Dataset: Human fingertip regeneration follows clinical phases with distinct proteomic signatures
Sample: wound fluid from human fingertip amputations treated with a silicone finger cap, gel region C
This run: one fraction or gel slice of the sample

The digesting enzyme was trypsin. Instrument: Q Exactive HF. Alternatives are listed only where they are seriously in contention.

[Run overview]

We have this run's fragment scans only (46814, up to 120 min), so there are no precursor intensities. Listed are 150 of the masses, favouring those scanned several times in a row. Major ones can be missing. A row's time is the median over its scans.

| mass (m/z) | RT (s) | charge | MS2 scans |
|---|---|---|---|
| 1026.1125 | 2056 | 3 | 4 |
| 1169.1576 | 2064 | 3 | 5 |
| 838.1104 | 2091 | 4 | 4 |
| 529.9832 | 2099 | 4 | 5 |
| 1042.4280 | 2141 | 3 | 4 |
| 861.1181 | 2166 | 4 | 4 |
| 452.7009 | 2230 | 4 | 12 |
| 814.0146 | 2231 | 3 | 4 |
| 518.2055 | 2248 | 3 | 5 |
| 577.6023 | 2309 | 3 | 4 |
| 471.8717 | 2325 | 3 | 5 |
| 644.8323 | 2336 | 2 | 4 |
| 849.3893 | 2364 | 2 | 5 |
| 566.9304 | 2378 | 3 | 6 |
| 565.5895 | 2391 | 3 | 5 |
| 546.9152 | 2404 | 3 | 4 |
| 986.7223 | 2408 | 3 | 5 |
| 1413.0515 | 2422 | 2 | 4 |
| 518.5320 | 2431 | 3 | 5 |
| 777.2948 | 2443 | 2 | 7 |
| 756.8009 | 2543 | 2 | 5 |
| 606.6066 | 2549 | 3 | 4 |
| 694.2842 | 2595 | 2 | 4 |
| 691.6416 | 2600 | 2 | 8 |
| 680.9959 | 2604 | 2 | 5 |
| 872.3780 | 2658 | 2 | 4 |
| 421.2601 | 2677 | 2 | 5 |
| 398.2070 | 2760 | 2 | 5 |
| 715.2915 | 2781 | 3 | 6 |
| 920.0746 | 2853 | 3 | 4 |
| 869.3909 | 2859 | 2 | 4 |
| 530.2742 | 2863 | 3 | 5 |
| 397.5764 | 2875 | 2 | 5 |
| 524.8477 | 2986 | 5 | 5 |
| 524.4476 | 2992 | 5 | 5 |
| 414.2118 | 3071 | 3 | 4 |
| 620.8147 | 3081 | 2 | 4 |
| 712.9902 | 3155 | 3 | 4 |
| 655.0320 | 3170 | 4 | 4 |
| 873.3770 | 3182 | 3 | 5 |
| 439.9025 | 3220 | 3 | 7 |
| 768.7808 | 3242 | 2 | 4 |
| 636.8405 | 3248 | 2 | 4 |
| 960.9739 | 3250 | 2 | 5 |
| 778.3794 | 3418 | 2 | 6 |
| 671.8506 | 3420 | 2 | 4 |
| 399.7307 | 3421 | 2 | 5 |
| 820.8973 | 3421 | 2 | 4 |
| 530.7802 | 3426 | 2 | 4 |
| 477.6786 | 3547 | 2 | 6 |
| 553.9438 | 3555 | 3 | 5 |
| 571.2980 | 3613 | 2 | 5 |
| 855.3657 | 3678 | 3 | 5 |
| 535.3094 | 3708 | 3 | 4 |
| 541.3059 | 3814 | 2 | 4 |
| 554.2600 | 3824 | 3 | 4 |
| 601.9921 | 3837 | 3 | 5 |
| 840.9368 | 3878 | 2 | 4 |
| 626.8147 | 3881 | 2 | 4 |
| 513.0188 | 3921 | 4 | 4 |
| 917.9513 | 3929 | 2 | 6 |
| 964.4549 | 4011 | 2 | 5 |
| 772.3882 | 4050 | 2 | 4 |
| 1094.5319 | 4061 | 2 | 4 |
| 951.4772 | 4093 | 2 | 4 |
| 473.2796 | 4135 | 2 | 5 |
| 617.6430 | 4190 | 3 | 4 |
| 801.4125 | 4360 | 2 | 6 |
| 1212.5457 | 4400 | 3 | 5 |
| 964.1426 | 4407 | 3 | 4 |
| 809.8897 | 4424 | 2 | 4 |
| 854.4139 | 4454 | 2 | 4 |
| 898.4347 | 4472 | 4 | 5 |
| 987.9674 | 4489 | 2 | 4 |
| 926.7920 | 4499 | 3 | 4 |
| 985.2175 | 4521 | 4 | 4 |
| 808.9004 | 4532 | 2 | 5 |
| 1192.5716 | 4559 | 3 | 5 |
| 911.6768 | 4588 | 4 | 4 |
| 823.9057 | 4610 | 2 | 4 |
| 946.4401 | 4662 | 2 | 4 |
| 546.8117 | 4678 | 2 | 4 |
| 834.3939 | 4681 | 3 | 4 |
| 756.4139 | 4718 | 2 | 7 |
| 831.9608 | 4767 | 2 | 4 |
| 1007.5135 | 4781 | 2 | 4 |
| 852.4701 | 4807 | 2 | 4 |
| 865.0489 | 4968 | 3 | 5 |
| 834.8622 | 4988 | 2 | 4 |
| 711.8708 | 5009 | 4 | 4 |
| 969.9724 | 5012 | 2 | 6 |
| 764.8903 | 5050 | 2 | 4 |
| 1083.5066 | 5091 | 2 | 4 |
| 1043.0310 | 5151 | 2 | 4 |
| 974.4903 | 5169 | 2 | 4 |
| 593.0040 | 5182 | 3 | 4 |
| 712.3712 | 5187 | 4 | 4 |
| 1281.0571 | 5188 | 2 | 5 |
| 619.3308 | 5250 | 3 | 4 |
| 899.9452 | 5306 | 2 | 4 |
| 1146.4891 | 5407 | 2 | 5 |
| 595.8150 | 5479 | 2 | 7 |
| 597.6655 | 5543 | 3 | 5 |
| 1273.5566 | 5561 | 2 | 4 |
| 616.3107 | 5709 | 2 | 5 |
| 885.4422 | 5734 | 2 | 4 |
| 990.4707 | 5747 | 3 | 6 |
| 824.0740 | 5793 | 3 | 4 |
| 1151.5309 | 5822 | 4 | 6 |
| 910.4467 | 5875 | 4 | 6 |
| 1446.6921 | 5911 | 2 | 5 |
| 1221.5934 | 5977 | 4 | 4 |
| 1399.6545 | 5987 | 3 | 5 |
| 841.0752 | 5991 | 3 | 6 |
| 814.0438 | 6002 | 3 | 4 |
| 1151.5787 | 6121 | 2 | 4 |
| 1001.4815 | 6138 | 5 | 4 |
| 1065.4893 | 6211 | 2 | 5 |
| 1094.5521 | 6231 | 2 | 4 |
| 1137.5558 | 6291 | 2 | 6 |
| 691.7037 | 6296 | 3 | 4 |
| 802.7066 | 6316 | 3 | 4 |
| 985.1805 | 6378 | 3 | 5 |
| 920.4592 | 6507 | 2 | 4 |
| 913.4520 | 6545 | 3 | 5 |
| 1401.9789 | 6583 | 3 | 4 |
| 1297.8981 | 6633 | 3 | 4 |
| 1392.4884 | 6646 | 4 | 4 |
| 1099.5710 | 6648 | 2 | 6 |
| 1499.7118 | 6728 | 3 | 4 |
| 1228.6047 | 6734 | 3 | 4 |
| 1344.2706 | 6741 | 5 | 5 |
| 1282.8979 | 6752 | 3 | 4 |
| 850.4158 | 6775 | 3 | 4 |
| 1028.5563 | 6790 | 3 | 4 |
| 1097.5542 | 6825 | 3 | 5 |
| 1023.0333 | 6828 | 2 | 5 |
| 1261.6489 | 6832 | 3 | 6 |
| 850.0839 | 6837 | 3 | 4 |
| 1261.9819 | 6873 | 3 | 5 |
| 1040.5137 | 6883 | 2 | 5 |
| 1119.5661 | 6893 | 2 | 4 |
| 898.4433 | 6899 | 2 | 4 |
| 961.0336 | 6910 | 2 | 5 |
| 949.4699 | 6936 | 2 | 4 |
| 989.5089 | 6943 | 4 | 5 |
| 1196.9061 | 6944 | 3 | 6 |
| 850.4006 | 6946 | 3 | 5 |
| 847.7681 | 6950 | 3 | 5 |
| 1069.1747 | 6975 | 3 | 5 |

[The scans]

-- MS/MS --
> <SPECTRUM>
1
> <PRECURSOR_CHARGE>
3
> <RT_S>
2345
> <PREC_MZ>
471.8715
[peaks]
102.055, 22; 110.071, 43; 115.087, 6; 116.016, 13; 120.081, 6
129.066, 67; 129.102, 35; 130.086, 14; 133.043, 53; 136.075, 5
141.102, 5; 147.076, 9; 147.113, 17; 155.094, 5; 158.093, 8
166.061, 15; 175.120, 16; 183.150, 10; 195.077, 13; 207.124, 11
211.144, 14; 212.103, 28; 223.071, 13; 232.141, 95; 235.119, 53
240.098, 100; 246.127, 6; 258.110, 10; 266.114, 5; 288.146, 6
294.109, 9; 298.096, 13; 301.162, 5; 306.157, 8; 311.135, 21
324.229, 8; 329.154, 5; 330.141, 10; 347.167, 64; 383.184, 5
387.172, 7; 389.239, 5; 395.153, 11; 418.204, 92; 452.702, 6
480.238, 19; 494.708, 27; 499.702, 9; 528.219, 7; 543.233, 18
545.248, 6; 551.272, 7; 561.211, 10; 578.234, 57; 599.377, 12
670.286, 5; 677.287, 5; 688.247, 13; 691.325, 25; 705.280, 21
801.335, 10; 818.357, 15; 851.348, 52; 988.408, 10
Matched peaks: y1 (175.120); y2 (232.141); y3 (347.167); y4 (418.204); y5 (578.234); y6 (691.325); y7 (851.348); y8 (988.408); y8^2 (494.708); y9^2 (543.233); b2 (258.110); y1-17 (158.093); y3-18 (329.154); y3-17 (330.141); y5-17 (561.211); b2-18 (240.098); b3-18 (311.135); b5-18 (545.248); b6-18 (705.280); b7-18 (818.357); a1 (102.055); int(PH-28) (207.124); int(PH) (235.119); int(HC(cam)) (298.096); int(APH) (306.157); imm. H (110.071); imm. C(cam) (133.043)
Interpretation: EQAPHC(cam)IC(cam)AN(deam)GR (confidence 0.99)
Source protein: Alpha-2-macroglobulin (A2M, P01023)

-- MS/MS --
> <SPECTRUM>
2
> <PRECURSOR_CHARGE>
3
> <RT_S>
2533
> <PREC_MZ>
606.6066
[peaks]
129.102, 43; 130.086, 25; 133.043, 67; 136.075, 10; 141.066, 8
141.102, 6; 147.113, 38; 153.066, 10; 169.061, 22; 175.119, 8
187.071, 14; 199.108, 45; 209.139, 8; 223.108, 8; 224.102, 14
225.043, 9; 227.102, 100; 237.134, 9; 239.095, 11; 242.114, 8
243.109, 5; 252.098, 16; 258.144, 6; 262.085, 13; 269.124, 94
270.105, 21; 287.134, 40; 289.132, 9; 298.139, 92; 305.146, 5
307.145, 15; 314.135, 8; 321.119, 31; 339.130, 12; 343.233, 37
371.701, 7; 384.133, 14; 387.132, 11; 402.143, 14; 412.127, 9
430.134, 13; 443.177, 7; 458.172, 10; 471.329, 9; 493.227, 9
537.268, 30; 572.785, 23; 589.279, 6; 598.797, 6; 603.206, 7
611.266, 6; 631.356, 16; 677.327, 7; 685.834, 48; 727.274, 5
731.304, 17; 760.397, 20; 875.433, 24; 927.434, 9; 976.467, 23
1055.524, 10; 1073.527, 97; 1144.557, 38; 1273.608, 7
Matched peaks: y1 (147.113); y3 (343.233); y4 (471.329); y5 (631.356); y6 (760.397); y7 (875.433); y8 (976.467); y9 (1073.527); y9^2 (537.268); y10 (1144.557); y10^2 (572.785); y11 (1273.608); y12^2 (685.834); b2 (187.071); y1-18 (129.102); y1-17 (130.086); y6-18^2 (371.701); y9-18 (1055.524); y12-17^2 (677.327); b2-18 (169.061); b3-18 (270.105); b4-18 (430.134); b7-18 (727.274); int(PEA) (298.139); int(PTD) (314.135); int(C(cam)PE) (387.132); int(PTDE) (443.177); int(C(cam)PEA) (458.172); int(PTDEC(cam)) (603.206); int(PEAPTD) (611.266); int(PTDEC(cam)K) (731.304); imm. C(cam) (133.043)
Interpretation: EGTC(cam)PEAPTDEC(cam)KPVK (confidence 0.99)
Source protein: Serotransferrin (TF, P02787)

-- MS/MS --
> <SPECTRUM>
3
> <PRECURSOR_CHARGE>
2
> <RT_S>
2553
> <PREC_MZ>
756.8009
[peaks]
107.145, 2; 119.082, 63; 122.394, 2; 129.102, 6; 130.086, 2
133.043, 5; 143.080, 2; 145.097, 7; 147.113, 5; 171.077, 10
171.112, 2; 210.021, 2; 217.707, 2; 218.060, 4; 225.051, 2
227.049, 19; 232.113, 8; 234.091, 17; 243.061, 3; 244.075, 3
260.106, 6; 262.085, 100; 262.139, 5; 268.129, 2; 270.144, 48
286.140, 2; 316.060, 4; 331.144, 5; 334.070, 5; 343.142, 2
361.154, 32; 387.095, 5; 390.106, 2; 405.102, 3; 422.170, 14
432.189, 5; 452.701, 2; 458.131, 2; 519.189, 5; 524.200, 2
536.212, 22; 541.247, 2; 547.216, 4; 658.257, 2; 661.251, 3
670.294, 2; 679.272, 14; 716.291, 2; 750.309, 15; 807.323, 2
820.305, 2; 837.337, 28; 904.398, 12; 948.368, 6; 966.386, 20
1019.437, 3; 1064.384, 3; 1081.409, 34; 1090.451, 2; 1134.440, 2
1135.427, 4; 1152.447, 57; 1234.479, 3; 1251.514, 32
Matched peaks: y1 (147.113); y2 (262.139); y3 (422.170); y4 (536.212); y5 (679.272); y6 (750.309); y7 (837.337); y8 (966.386); y9 (1081.409); y10 (1152.447); y11 (1251.514); b2 (262.085); b3 (361.154); b4 (432.189); b5 (547.216); y1-18 (129.102); y1-17 (130.086); y4-17 (519.189); y7-17 (820.305); y8-18 (948.368); y9-17 (1064.384); y10-18 (1134.440); y10-17 (1135.427); y11-17 (1234.479); b2-18 (244.075); b3-18 (343.142); b6-18 (658.257); a2 (234.091); int(VA) (171.112); int(C(cam)V-28) (232.113); int(C(cam)V) (260.106); int(VAD) (286.140); int(C(cam)VA) (331.144); int(NC(cam)D) (390.106); imm. C(cam) (133.043)
Interpretation: TC(cam)VADESAE(me)NC(cam)DK (confidence 0.90)
Source protein: Albumin (ALB, P02768)

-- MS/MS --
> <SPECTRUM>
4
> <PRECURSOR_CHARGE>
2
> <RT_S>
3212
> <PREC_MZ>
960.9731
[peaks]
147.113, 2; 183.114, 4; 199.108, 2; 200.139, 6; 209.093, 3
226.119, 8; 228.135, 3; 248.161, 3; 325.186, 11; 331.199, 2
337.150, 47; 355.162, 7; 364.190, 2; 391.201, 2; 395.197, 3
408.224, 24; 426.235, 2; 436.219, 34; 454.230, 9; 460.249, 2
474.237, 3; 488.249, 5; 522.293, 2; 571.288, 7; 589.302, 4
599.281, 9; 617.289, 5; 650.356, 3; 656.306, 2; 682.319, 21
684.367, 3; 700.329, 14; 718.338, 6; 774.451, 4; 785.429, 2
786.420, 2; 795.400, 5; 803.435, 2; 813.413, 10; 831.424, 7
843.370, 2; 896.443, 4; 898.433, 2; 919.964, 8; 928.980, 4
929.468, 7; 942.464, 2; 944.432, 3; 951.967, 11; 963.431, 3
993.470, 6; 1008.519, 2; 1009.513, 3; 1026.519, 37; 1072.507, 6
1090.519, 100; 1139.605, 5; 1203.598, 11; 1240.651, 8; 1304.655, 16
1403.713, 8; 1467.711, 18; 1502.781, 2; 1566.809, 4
Matched peaks: y1 (147.113); y2 (248.161); y3 (395.197); y8 (993.470); y9 (1090.519); y10 (1203.598); y11 (1304.655); y12 (1467.711); y13 (1566.809); y15^2 (896.443); b3 (355.162); b4 (454.230); b5 (617.289); b6 (718.338); b7 (831.424); y3-64 (331.199); y8-64 (929.468); y9-64 (1026.519); y9-18 (1072.507); y10-64 (1139.605); y11-64 (1240.651); y12-64 (1403.713); y13-64 (1502.781); b2-18 (209.093); b3-18 (337.150); b4-18 (436.219); b5-18 (599.281); b6-18 (700.329); b7-18 (813.413); b9-17 (1008.519); a2 (199.108); a4 (426.235); a5 (589.302); a7 (803.435); parent-64^2 (928.980); parent-18^2 (951.967); int(QV-28) (200.139); int(PQ) (226.119); int(QV) (228.135); int(PQV) (325.186); int(QVY) (391.201); int(PQVY) (488.249)
Interpretation: EPQVYTLPPSREEM(ox)TK (confidence 0.99)
Source protein: Immunoglobulin heavy constant gamma 2 (IGHG2, P01859) (or a close relative)

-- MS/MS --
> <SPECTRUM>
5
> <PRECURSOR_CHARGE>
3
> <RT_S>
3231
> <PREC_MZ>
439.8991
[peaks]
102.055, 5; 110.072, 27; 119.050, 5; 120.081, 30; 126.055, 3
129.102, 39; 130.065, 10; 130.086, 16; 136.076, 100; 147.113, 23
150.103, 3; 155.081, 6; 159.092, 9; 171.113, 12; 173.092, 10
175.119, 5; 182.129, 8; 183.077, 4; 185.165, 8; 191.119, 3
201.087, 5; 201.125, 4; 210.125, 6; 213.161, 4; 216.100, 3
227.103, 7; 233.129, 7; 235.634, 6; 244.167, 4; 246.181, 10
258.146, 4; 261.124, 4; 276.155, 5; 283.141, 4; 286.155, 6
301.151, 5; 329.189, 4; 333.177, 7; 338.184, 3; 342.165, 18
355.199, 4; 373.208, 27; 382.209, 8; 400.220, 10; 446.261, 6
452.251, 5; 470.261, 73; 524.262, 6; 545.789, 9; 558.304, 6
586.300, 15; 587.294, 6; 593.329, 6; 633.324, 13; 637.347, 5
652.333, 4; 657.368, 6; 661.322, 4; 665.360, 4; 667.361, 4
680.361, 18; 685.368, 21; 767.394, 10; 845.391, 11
Matched peaks: y1 (147.113); y2 (276.155); y3 (373.208); y4 (470.261); y4^2 (235.634); y5 (633.324); b3 (301.151); b4 (400.220); b5 (586.300); b6 (685.368); y1-18 (129.102); y1-17 (130.086); y2-18 (258.146); y3-18 (355.199); y4-18 (452.251); b3-18 (283.141); b4-18 (382.209); b6-18 (667.361); a5 (558.304); a6 (657.368); int(PE) (227.103); int(YP-28) (233.129); int(YP) (261.124); int(VW) (286.155); imm. E (102.055); imm. Y (136.076); imm. W (159.092)
Interpretation: GDKVWVYPPEK (confidence 0.99)
Source protein: Hemopexin (HPX, P02790)

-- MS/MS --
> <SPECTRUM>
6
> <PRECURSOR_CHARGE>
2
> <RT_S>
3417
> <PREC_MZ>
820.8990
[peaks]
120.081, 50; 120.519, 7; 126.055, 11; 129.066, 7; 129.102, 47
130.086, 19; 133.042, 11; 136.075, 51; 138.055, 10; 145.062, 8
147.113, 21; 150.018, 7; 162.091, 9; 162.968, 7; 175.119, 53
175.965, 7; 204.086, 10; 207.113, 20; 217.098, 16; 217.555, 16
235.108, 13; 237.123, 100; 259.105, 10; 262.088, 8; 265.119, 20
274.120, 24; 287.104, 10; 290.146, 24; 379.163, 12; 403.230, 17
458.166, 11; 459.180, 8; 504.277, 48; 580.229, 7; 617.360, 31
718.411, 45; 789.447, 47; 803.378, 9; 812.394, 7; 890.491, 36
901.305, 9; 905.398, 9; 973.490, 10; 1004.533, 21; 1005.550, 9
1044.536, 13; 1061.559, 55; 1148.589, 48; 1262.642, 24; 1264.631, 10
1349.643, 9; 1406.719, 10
Matched peaks: y1 (175.119); y2 (290.146); y3 (403.230); y4 (504.277); y5 (617.360); y6 (718.411); y7 (789.447); y8 (890.491); y9 (1004.533); y10 (1061.559); y11 (1148.589); y12 (1262.642); b2 (235.108); b4 (379.163); b6 (580.229); y10-17 (1044.536); b2-18 (217.098); b3-18 (274.120); a2 (207.113); parent-17^2 (812.394); int(SG) (145.062); int(GSN) (259.105); imm. F (120.081)
Interpretation: FSGSNSGNTATLTIS(fo)R (confidence 0.90)
Source protein: Immunoglobulin lambda variable 3-9 (IGLV3-9, A0A075B6K5) (or a close relative)

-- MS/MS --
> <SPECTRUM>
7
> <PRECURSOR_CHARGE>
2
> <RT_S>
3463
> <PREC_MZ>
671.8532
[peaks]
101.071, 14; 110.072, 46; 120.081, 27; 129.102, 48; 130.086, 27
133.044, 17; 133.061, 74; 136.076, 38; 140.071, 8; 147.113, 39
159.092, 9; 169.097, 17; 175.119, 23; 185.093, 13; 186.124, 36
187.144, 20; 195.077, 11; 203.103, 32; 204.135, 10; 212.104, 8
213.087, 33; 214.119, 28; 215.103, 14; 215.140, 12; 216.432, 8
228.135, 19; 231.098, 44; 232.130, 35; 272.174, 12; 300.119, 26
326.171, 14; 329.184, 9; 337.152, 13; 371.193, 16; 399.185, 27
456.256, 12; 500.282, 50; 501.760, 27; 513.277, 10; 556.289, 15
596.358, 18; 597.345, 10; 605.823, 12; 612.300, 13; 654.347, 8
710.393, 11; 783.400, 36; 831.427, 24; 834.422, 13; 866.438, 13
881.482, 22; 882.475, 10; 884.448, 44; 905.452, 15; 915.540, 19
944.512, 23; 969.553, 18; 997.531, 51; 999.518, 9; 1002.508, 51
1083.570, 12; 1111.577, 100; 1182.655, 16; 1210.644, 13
Matched peaks: y1 (133.061); y2 (232.130); y9 (999.518); b2 (231.098); b4 (500.282); b7 (783.400); b8 (884.448); b9 (997.531); b10 (1111.577); b10^2 (556.289); b11 (1210.644); b11^2 (605.823); y2-18 (214.119); y2-17 (215.103); b2-18 (213.087); b3-18 (326.171); b8-18 (866.438); a2 (203.103); a11 (1182.655); int(TL-28) (187.144); int(TL) (215.140); int(LN) (228.135); int(TLN) (329.184); int(PGETLN) (612.300)
Interpretation: TELRPGETLNVN (confidence 0.99)
Source protein: Complement C3 (C3, P01024)

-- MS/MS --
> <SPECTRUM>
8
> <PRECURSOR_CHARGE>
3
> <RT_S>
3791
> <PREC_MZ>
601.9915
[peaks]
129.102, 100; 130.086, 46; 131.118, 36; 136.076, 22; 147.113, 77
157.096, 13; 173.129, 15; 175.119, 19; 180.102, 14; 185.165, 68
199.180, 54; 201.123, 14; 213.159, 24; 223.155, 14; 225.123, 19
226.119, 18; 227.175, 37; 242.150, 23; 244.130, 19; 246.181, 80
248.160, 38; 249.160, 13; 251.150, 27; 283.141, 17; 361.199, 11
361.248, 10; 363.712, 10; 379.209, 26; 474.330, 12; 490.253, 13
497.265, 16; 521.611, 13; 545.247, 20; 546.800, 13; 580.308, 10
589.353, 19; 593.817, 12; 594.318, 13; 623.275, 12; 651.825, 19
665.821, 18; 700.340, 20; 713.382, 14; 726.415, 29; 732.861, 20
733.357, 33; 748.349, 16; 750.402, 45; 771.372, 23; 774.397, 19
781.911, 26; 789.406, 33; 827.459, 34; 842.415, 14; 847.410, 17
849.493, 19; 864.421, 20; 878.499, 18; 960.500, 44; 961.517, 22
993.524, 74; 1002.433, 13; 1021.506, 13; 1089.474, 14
Matched peaks: y1 (147.113); y2 (248.160); y3 (361.248); y4 (474.330); y5 (589.353); y6 (726.415); y6^2 (363.712); y7 (827.459); y12^2 (713.382); y13^2 (781.911); y13^3 (521.611); b2 (242.150); b3 (379.209); b7 (864.421); b11^2 (665.821); y1-18 (129.102); y1-17 (130.086); b2-17 (225.123); b3-18 (361.199)
Interpretation: LQHLENELTHDIITK (confidence 0.99)
Source protein: Alpha-1-antitrypsin (SERPINA1, P01009)

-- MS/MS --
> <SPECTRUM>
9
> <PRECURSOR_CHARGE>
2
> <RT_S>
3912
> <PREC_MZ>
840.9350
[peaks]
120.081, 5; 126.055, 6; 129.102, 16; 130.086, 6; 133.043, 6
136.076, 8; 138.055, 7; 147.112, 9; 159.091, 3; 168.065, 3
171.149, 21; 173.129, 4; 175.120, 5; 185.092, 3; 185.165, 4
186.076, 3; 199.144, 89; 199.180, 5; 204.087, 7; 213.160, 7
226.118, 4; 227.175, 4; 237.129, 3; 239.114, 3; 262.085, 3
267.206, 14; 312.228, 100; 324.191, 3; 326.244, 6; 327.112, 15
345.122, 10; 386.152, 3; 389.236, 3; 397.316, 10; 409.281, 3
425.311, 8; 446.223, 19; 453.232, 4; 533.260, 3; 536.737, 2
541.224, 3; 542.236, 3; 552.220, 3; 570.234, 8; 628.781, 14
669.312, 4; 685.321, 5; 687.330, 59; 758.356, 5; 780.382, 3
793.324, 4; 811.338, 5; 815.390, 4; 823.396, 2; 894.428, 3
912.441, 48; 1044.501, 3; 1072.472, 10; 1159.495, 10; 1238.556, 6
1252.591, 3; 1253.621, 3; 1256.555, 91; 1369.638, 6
Matched peaks: y1 (147.112); y4 (446.223); y5 (533.260); y7 (687.330); y9 (815.390); y10 (912.441); y11 (1072.472); y11^2 (536.737); y12 (1159.495); y13 (1256.555); y13^2 (628.781); y14 (1369.638); y14^2 (685.321); b2 (199.144); b3 (312.228); b4 (425.311); y1-18 (129.102); y1-17 (130.086); y7-18 (669.312); y10-18 (894.428); a2 (171.149); a4 (397.316); int(PS) (185.092); int(VL-28) (185.165); int(LL-28) (199.180); int(VL) (213.160); int(PGA) (226.118); int(LL) (227.175); int(VLL) (326.244); int(PSC(cam)-18) (327.112); int(PSC(cam)) (345.122); int(C(cam)PGA) (386.152); int(PGSP(ox)GE) (541.224); int(PSC(cam)PGA) (570.234); imm. C(cam) (133.043)
Interpretation: VVLLPSC(cam)PGAPGSP(ox)GEK (confidence 0.70); or anything else (confidence 0.30)
Source protein: Ficolin-3 (FCN3, O75636), if the peptide is right

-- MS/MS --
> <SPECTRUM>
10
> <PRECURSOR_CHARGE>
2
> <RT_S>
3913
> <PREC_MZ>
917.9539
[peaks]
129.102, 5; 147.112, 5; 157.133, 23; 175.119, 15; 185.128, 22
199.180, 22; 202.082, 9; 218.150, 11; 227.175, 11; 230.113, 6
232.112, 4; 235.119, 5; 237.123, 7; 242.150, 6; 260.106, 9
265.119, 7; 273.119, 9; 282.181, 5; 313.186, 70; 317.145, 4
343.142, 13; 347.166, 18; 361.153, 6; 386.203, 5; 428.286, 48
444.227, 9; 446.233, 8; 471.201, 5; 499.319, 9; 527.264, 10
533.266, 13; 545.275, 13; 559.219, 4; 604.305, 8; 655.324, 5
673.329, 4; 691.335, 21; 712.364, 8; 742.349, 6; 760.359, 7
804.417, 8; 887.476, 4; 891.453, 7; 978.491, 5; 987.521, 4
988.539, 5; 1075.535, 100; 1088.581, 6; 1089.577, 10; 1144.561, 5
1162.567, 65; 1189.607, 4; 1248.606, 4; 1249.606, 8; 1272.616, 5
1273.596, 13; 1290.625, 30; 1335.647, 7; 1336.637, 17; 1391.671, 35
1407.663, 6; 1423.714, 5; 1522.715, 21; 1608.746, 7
Matched peaks: y1 (175.119); y3 (347.166); y4 (446.233); y5 (533.266); y6 (604.305); y7 (691.335); y8 (804.417); y9 (891.453); y10 (978.491); y11 (1075.535); y12 (1162.567); y13 (1290.625); y14 (1391.671); y15 (1522.715); b2 (185.128); b3 (313.186); b4 (444.227); b5 (545.275); b6 (673.329); b7 (760.359); b11 (1144.561); y2-17 (273.119); y13-18 (1272.616); y13-17 (1273.596); b5-18 (527.264); b6-18 (655.324); b7-18 (742.349); a2 (157.133); int(TQ) (230.113); int(QM-28) (232.112); int(IQ) (242.150); int(QM) (260.106); int(TQS) (317.145); int(QMT-18) (343.142); int(QMT) (361.153)
Interpretation: AIQMTQSPSSLSASVGDR (confidence 0.99)
Source protein: Immunoglobulin kappa variable 1-6 (IGKV1-6, A0A0C4DH72)

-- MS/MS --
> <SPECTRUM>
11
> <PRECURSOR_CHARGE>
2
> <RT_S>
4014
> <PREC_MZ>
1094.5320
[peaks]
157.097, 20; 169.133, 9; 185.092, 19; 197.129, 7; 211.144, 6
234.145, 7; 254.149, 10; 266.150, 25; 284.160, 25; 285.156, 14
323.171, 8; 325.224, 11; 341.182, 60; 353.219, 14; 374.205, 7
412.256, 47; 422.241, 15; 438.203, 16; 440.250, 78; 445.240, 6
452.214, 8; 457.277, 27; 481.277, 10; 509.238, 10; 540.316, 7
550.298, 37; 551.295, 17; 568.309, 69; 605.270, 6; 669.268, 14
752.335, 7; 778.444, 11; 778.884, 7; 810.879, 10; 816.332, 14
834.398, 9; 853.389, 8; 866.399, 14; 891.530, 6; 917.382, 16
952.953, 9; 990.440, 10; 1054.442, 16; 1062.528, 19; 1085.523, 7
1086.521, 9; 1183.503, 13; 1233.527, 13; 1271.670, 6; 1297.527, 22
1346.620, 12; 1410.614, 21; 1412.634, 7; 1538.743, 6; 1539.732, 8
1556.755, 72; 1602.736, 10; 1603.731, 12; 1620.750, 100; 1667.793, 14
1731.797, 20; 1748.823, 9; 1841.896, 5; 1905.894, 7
Matched peaks: y2 (234.145); y4 (438.203); y5 (509.238); y6 (669.268); y7 (816.332); y8 (917.382); y9 (1054.442); y11 (1297.527); y12 (1410.614); y14 (1620.750); y14^2 (810.879); y15 (1748.823); y17^2 (952.953); b2 (185.092); b3 (284.160); b4 (341.182); b5 (440.250); b6 (568.309); b8 (778.444); b9 (891.530); b12 (1271.670); y4-64 (374.205); y5-64 (445.240); y6-64 (605.270); y7-64 (752.335); y8-64 (853.389); y9-64 (990.440); y11-64 (1233.527); y12-64 (1346.620); y14-64 (1556.755); y14-18 (1602.736); y14-17 (1603.731); y14-64^2 (778.884); y15-17 (1731.797); y15-17^2 (866.399); b3-18 (266.150); b4-18 (323.171); b5-18 (422.241); b6-18 (550.298); a2 (157.097); a5 (412.256); a6 (540.316); parent-64^2 (1062.528); parent-18^2 (1085.523); int(PV-28) (169.133); int(PV) (197.129); int(PI) (211.144); int(PVG) (254.149); int(GVQ) (285.156); int(PVGV) (353.219); int(PVGVQ) (481.277)
Interpretation: SPVGVQPILNEHTFC(cam)AGM(ox)SK (confidence 0.99)
Source protein: Haptoglobin (HP, P00738)

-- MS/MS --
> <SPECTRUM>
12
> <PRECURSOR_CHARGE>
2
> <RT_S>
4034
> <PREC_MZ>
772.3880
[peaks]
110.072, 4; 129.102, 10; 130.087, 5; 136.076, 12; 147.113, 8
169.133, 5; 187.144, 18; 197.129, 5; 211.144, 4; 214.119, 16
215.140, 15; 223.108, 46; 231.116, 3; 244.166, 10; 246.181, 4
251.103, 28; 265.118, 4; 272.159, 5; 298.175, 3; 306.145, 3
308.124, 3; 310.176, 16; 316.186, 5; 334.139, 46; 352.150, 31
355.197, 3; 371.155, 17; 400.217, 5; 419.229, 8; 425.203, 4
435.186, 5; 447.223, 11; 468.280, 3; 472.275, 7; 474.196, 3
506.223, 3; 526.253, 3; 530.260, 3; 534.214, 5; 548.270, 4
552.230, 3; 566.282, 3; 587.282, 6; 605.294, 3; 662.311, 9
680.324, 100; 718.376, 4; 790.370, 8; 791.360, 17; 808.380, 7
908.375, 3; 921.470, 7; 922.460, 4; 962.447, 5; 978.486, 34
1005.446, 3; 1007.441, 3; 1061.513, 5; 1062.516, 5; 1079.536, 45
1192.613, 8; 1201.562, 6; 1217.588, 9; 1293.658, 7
Matched peaks: y1 (147.113); y2 (310.176); y3 (425.203); y4 (526.253); y6 (680.324); y7 (808.380); y8 (921.470); y9 (978.486); y10 (1079.536); y11 (1192.613); y12 (1293.658); b2 (251.103); b3 (352.150); b5 (566.282); y1-18 (129.102); y1-17 (130.087); y6-18 (662.311); y7-18 (790.370); y7-17 (791.360); y10-18 (1061.513); y10-17 (1062.516); b3-18 (334.139); b4-18 (447.223); b5-18 (548.270); b6-18 (605.294); b7-18 (718.376); a2 (223.108); int(TI-28) (187.144); int(TI-18) (197.129); int(TI) (215.140); int(YT) (265.118); int(ITG) (272.159); int(TIT-18) (298.175); int(TIT) (316.186); int(PGTD) (371.155); int(TGLQ) (400.217); imm. Y (136.076)
Interpretation: SYTITGLQPGTDYK (confidence 0.99)
Source protein: Fibronectin (FN1, P02751)

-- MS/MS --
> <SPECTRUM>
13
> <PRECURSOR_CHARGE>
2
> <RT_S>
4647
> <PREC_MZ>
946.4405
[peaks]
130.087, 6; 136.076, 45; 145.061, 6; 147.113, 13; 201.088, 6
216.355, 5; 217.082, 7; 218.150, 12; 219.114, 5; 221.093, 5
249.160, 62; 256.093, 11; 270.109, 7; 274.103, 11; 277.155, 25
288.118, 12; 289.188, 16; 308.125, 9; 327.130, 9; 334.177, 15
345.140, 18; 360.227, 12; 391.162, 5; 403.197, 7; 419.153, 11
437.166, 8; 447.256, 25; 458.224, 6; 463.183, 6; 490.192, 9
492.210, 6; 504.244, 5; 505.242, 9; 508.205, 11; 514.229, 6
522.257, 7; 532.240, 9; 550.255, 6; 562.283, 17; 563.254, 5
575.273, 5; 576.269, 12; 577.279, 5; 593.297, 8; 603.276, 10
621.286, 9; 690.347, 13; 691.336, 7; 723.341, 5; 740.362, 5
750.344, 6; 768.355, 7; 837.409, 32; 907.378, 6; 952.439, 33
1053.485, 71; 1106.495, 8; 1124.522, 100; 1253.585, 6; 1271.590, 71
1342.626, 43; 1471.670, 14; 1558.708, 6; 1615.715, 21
Matched peaks: y1 (147.113); y2 (218.150); y3 (289.188); y4 (360.227); y5 (447.256); y6 (562.283); y7 (690.347); y8 (837.409); y9 (952.439); y10 (1053.485); y11 (1124.522); y12 (1271.590); y13 (1342.626); y14 (1471.670); y15 (1558.708); y16 (1615.715); b2 (277.155); b3 (334.177); b5 (550.255); b6 (621.286); b7 (768.355); y1-17 (130.087); y12-18 (1253.585); b4-18 (403.197); b5-18 (532.240); b6-18 (603.276); b7-18 (750.344); a2 (249.160); a5 (522.257); a6 (593.297); a7 (740.362); int(GS) (145.061); int(EA) (201.088); int(SE) (217.082); int(AF) (219.114); int(YG) (221.093); int(GSE-18) (256.093); int(SEA-18) (270.109); int(GSE) (274.103); int(SEA) (288.118); int(YGS) (308.125); int(GSEA) (345.140); int(DFQ) (391.162); int(YGSE) (437.166); int(TDFQ) (492.210); imm. Y (136.076)
Interpretation: LYGSEAFATDFQDSAAAK (confidence 0.99)
Source protein: Alpha-1-antichymotrypsin (SERPINA3, P01011)

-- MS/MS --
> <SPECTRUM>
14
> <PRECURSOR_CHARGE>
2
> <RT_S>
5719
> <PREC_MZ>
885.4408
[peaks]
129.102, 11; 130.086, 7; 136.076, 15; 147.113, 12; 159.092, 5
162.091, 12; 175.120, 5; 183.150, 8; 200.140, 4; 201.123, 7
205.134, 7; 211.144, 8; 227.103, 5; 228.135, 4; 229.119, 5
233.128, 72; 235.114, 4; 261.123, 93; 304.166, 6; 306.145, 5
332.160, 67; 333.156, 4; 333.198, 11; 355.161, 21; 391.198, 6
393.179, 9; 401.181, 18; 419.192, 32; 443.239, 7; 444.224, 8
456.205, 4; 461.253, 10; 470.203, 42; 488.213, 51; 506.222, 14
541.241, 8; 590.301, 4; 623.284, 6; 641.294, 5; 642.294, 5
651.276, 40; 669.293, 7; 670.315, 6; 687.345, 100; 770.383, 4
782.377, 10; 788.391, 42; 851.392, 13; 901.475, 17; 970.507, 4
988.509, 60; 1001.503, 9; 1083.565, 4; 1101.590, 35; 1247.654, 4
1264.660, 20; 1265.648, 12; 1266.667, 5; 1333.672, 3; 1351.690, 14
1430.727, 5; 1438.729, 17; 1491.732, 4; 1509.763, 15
Matched peaks: y1 (147.113); y2 (333.198); y3 (461.253); y4 (590.301); y5 (687.345); y6 (788.391); y7 (901.475); y8 (988.509); y9 (1101.590); y10 (1264.660); y11 (1351.690); y12 (1438.729); y13 (1509.763); b2 (261.123); b3 (332.160); b4 (419.192); b5 (506.222); b6 (669.293); b7 (782.377); y1-18 (129.102); y1-17 (130.086); y3-18 (443.239); y3-17 (444.224); y5-17 (670.315); y6-18 (770.383); y8-18 (970.507); y9-18 (1083.565); y10-17 (1247.654); y11-18 (1333.672); y13-18 (1491.732); b4-18 (401.181); b5-18 (488.213); b6-18 (651.276); b8-18 (851.392); a1 (162.091); a2 (233.128); a3 (304.166); a4 (391.198); a6 (641.294); int(LS) (201.123); int(PE) (227.103); int(PEQ) (355.161); int(PEQW) (541.241); imm. Y (136.076); imm. W (159.092)
Interpretation: (+26)-YAASSYLSLTPEQWK (confidence 0.85); or anything else (confidence 0.15)
Source protein: Immunoglobulin lambda-1 light chain (P0DOX8) (or a close relative)

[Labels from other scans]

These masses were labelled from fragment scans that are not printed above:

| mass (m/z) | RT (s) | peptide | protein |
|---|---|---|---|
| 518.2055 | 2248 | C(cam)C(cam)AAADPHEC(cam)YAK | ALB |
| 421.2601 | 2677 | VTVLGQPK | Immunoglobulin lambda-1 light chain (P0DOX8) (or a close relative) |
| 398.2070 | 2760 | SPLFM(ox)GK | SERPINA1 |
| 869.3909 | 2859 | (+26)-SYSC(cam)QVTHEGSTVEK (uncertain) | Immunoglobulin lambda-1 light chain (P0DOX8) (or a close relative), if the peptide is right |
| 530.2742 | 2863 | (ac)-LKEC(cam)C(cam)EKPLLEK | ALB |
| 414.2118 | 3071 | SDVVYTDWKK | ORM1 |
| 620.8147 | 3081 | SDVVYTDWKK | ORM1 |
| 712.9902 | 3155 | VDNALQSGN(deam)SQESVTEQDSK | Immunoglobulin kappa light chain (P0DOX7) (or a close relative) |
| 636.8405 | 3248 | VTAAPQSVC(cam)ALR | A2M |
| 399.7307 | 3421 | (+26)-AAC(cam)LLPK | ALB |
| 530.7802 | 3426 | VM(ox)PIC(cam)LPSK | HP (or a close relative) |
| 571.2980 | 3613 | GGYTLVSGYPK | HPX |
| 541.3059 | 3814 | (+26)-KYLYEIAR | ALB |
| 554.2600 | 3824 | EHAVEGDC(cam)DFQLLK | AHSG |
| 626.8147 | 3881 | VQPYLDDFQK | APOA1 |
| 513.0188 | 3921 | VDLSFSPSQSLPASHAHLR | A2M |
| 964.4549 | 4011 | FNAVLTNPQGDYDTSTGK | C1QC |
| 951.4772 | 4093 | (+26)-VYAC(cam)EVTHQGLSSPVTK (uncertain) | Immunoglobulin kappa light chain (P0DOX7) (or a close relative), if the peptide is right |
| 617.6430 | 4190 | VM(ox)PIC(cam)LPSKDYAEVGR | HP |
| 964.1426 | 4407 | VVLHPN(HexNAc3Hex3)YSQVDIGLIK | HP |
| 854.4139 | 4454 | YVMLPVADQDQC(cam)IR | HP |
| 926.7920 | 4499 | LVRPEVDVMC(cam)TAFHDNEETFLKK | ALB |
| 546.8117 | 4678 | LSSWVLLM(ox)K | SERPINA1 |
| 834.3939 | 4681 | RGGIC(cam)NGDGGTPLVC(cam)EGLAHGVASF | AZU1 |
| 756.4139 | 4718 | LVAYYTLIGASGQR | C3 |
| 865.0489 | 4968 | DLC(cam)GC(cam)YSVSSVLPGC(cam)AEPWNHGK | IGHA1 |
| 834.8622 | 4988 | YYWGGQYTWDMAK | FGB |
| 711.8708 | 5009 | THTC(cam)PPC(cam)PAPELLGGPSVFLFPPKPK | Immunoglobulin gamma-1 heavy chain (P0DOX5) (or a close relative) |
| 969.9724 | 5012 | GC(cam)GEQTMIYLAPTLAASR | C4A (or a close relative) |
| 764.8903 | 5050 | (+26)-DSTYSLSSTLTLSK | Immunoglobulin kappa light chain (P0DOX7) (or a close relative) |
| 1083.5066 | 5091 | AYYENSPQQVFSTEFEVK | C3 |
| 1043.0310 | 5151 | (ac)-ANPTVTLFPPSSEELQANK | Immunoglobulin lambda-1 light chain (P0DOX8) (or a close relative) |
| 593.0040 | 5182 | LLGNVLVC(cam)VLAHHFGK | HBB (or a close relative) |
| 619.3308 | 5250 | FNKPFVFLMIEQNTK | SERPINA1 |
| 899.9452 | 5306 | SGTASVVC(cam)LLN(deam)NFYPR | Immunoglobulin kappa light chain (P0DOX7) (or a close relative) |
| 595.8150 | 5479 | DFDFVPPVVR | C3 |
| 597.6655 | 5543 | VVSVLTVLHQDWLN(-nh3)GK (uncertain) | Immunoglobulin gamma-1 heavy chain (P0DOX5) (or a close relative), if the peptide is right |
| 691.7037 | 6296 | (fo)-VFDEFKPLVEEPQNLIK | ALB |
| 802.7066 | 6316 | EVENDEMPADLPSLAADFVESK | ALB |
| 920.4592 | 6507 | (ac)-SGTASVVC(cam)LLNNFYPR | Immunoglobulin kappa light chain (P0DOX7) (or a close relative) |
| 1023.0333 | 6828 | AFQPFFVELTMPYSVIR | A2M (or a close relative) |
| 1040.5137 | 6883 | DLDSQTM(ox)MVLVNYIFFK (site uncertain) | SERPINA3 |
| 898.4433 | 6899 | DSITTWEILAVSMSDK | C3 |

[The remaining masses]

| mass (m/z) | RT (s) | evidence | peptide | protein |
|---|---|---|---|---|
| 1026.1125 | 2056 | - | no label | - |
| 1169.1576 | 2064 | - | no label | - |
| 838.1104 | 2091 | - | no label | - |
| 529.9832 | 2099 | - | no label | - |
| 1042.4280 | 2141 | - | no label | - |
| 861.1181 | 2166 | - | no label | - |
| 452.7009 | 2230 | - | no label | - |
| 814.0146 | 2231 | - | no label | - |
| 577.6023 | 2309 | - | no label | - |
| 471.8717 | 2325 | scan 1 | EQAPHC(cam)IC(cam)AN(deam)GR | A2M |
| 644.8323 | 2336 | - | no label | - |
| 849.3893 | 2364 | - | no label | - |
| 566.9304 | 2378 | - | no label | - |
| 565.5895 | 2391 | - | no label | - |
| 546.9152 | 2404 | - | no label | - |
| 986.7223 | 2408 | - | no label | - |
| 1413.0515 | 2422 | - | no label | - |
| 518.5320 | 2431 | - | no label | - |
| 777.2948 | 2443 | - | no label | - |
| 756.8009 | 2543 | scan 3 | TC(cam)VADESAE(me)NC(cam)DK | ALB |
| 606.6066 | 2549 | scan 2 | EGTC(cam)PEAPTDEC(cam)KPVK | TF |
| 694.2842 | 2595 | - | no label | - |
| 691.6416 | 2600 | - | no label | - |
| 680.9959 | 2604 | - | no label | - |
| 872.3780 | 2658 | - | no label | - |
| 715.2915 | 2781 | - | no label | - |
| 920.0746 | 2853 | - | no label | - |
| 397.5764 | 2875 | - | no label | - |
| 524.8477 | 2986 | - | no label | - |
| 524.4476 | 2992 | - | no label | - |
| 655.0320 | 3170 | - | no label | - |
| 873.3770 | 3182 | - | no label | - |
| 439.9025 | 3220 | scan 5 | GDKVWVYPPEK | HPX |
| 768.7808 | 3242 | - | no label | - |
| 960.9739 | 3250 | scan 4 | EPQVYTLPPSREEM(ox)TK | IGHG2 (or a close relative) |
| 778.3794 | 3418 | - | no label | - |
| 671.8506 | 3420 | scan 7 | TELRPGETLNVN | C3 |
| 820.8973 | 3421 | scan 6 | FSGSNSGNTATLTIS(fo)R | IGLV3-9 (or a close relative) |
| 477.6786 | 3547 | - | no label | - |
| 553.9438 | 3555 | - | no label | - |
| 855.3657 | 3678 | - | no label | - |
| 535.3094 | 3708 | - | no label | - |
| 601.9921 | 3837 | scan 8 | LQHLENELTHDIITK | SERPINA1 |
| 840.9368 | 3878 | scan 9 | VVLLPSC(cam)PGAPGSP(ox)GEK (uncertain) | FCN3, if the peptide is right |
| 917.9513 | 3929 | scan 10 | AIQMTQSPSSLSASVGDR | IGKV1-6 |
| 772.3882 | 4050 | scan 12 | SYTITGLQPGTDYK | FN1 |
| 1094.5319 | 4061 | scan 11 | SPVGVQPILNEHTFC(cam)AGM(ox)SK | HP |
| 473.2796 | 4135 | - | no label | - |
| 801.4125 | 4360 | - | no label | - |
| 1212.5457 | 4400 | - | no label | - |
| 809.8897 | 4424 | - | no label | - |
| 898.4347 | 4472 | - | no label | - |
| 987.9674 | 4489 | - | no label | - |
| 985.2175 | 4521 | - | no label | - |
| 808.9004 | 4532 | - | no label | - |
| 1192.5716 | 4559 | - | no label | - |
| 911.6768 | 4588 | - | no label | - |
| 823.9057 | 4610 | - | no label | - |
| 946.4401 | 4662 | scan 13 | LYGSEAFATDFQDSAAAK | SERPINA3 |
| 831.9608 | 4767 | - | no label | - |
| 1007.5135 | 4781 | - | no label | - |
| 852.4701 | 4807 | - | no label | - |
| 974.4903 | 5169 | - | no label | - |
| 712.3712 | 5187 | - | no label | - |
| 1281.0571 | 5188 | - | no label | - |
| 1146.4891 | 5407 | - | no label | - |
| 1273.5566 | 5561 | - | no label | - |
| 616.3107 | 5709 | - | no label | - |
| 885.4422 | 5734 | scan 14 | (+26)-YAASSYLSLTPEQWK | Immunoglobulin lambda-1 light chain (P0DOX8) (or a close relative) |
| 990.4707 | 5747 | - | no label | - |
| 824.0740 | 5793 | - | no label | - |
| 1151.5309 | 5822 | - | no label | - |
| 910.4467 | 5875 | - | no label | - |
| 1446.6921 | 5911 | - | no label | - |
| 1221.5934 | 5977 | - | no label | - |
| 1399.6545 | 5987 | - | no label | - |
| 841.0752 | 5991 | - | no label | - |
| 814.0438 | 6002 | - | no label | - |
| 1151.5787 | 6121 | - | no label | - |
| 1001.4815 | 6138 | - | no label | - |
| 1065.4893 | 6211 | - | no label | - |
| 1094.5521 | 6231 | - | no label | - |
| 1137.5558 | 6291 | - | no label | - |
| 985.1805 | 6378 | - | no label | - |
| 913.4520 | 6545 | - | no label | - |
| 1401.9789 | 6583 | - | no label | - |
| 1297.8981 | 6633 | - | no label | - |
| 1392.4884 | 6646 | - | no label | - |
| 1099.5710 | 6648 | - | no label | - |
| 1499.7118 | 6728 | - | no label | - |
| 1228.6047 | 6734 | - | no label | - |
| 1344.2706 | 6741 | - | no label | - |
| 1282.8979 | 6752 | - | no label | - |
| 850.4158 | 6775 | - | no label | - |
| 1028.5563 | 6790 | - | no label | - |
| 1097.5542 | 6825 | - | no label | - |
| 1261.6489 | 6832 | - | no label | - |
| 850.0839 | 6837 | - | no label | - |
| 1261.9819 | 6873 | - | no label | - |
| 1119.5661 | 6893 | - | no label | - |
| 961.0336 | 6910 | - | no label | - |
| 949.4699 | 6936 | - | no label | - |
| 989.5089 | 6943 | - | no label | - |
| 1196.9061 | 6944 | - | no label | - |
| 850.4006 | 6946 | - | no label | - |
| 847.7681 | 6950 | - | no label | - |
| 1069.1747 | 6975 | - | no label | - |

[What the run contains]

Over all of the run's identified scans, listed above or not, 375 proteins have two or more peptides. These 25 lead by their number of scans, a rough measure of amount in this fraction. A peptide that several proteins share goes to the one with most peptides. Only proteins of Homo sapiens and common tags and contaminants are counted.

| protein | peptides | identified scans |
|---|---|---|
| Albumin (ALB, P02768) | 234 | 2744 |
| Complement C3 (C3, P01024) | 176 | 735 |
| Alpha-2-macroglobulin (A2M, P01023) | 144 | 673 |
| Alpha-1-antitrypsin (SERPINA1, P01009) | 61 | 380 |
| Immunoglobulin kappa light chain (P0DOX7) | 38 | 348 |
| Immunoglobulin gamma-1 heavy chain (P0DOX5) | 47 | 294 |
| Hemoglobin subunit beta (HBB, P68871) | 21 | 287 |
| Apolipoprotein B-100 (APOB, P04114) | 165 | 275 |
| Serotransferrin (TF, P02787) | 63 | 266 |
| Haptoglobin (HP, P00738) | 39 | 260 |
| Complement C4-A (C4A, P0C0L4) | 81 | 206 |
| Carbonic anhydrase 1 (CA1, P00915) | 23 | 185 |
| Immunoglobulin lambda-1 light chain (P0DOX8) (or a close relative) | 16 | 181 |
| Fibrinogen beta chain (FGB, P02675) | 41 | 139 |
| Hemoglobin subunit alpha (HBA1, P69905) | 16 | 113 |
| Fibronectin (FN1, P02751) | 63 | 111 |
| Hemopexin (HPX, P02790) | 32 | 111 |
| Alpha-1-acid glycoprotein 1 (ORM1, P02763) | 16 | 107 |
| Immunoglobulin heavy constant gamma 2 (IGHG2, P01859) | 13 | 82 |
| Lactotransferrin (LTF, P02788) | 42 | 81 |
| Alpha-1-antichymotrypsin (SERPINA3, P01011) | 25 | 80 |
| Apolipoprotein A-I (APOA1, P02647) | 28 | 78 |
| Ceruloplasmin (CP, P00450) | 36 | 72 |
| Fibrinogen gamma chain (FGG, P02679) | 27 | 72 |
| Actin, cytoplasmic 2 (ACTG1, P63261) | 23 | 70 |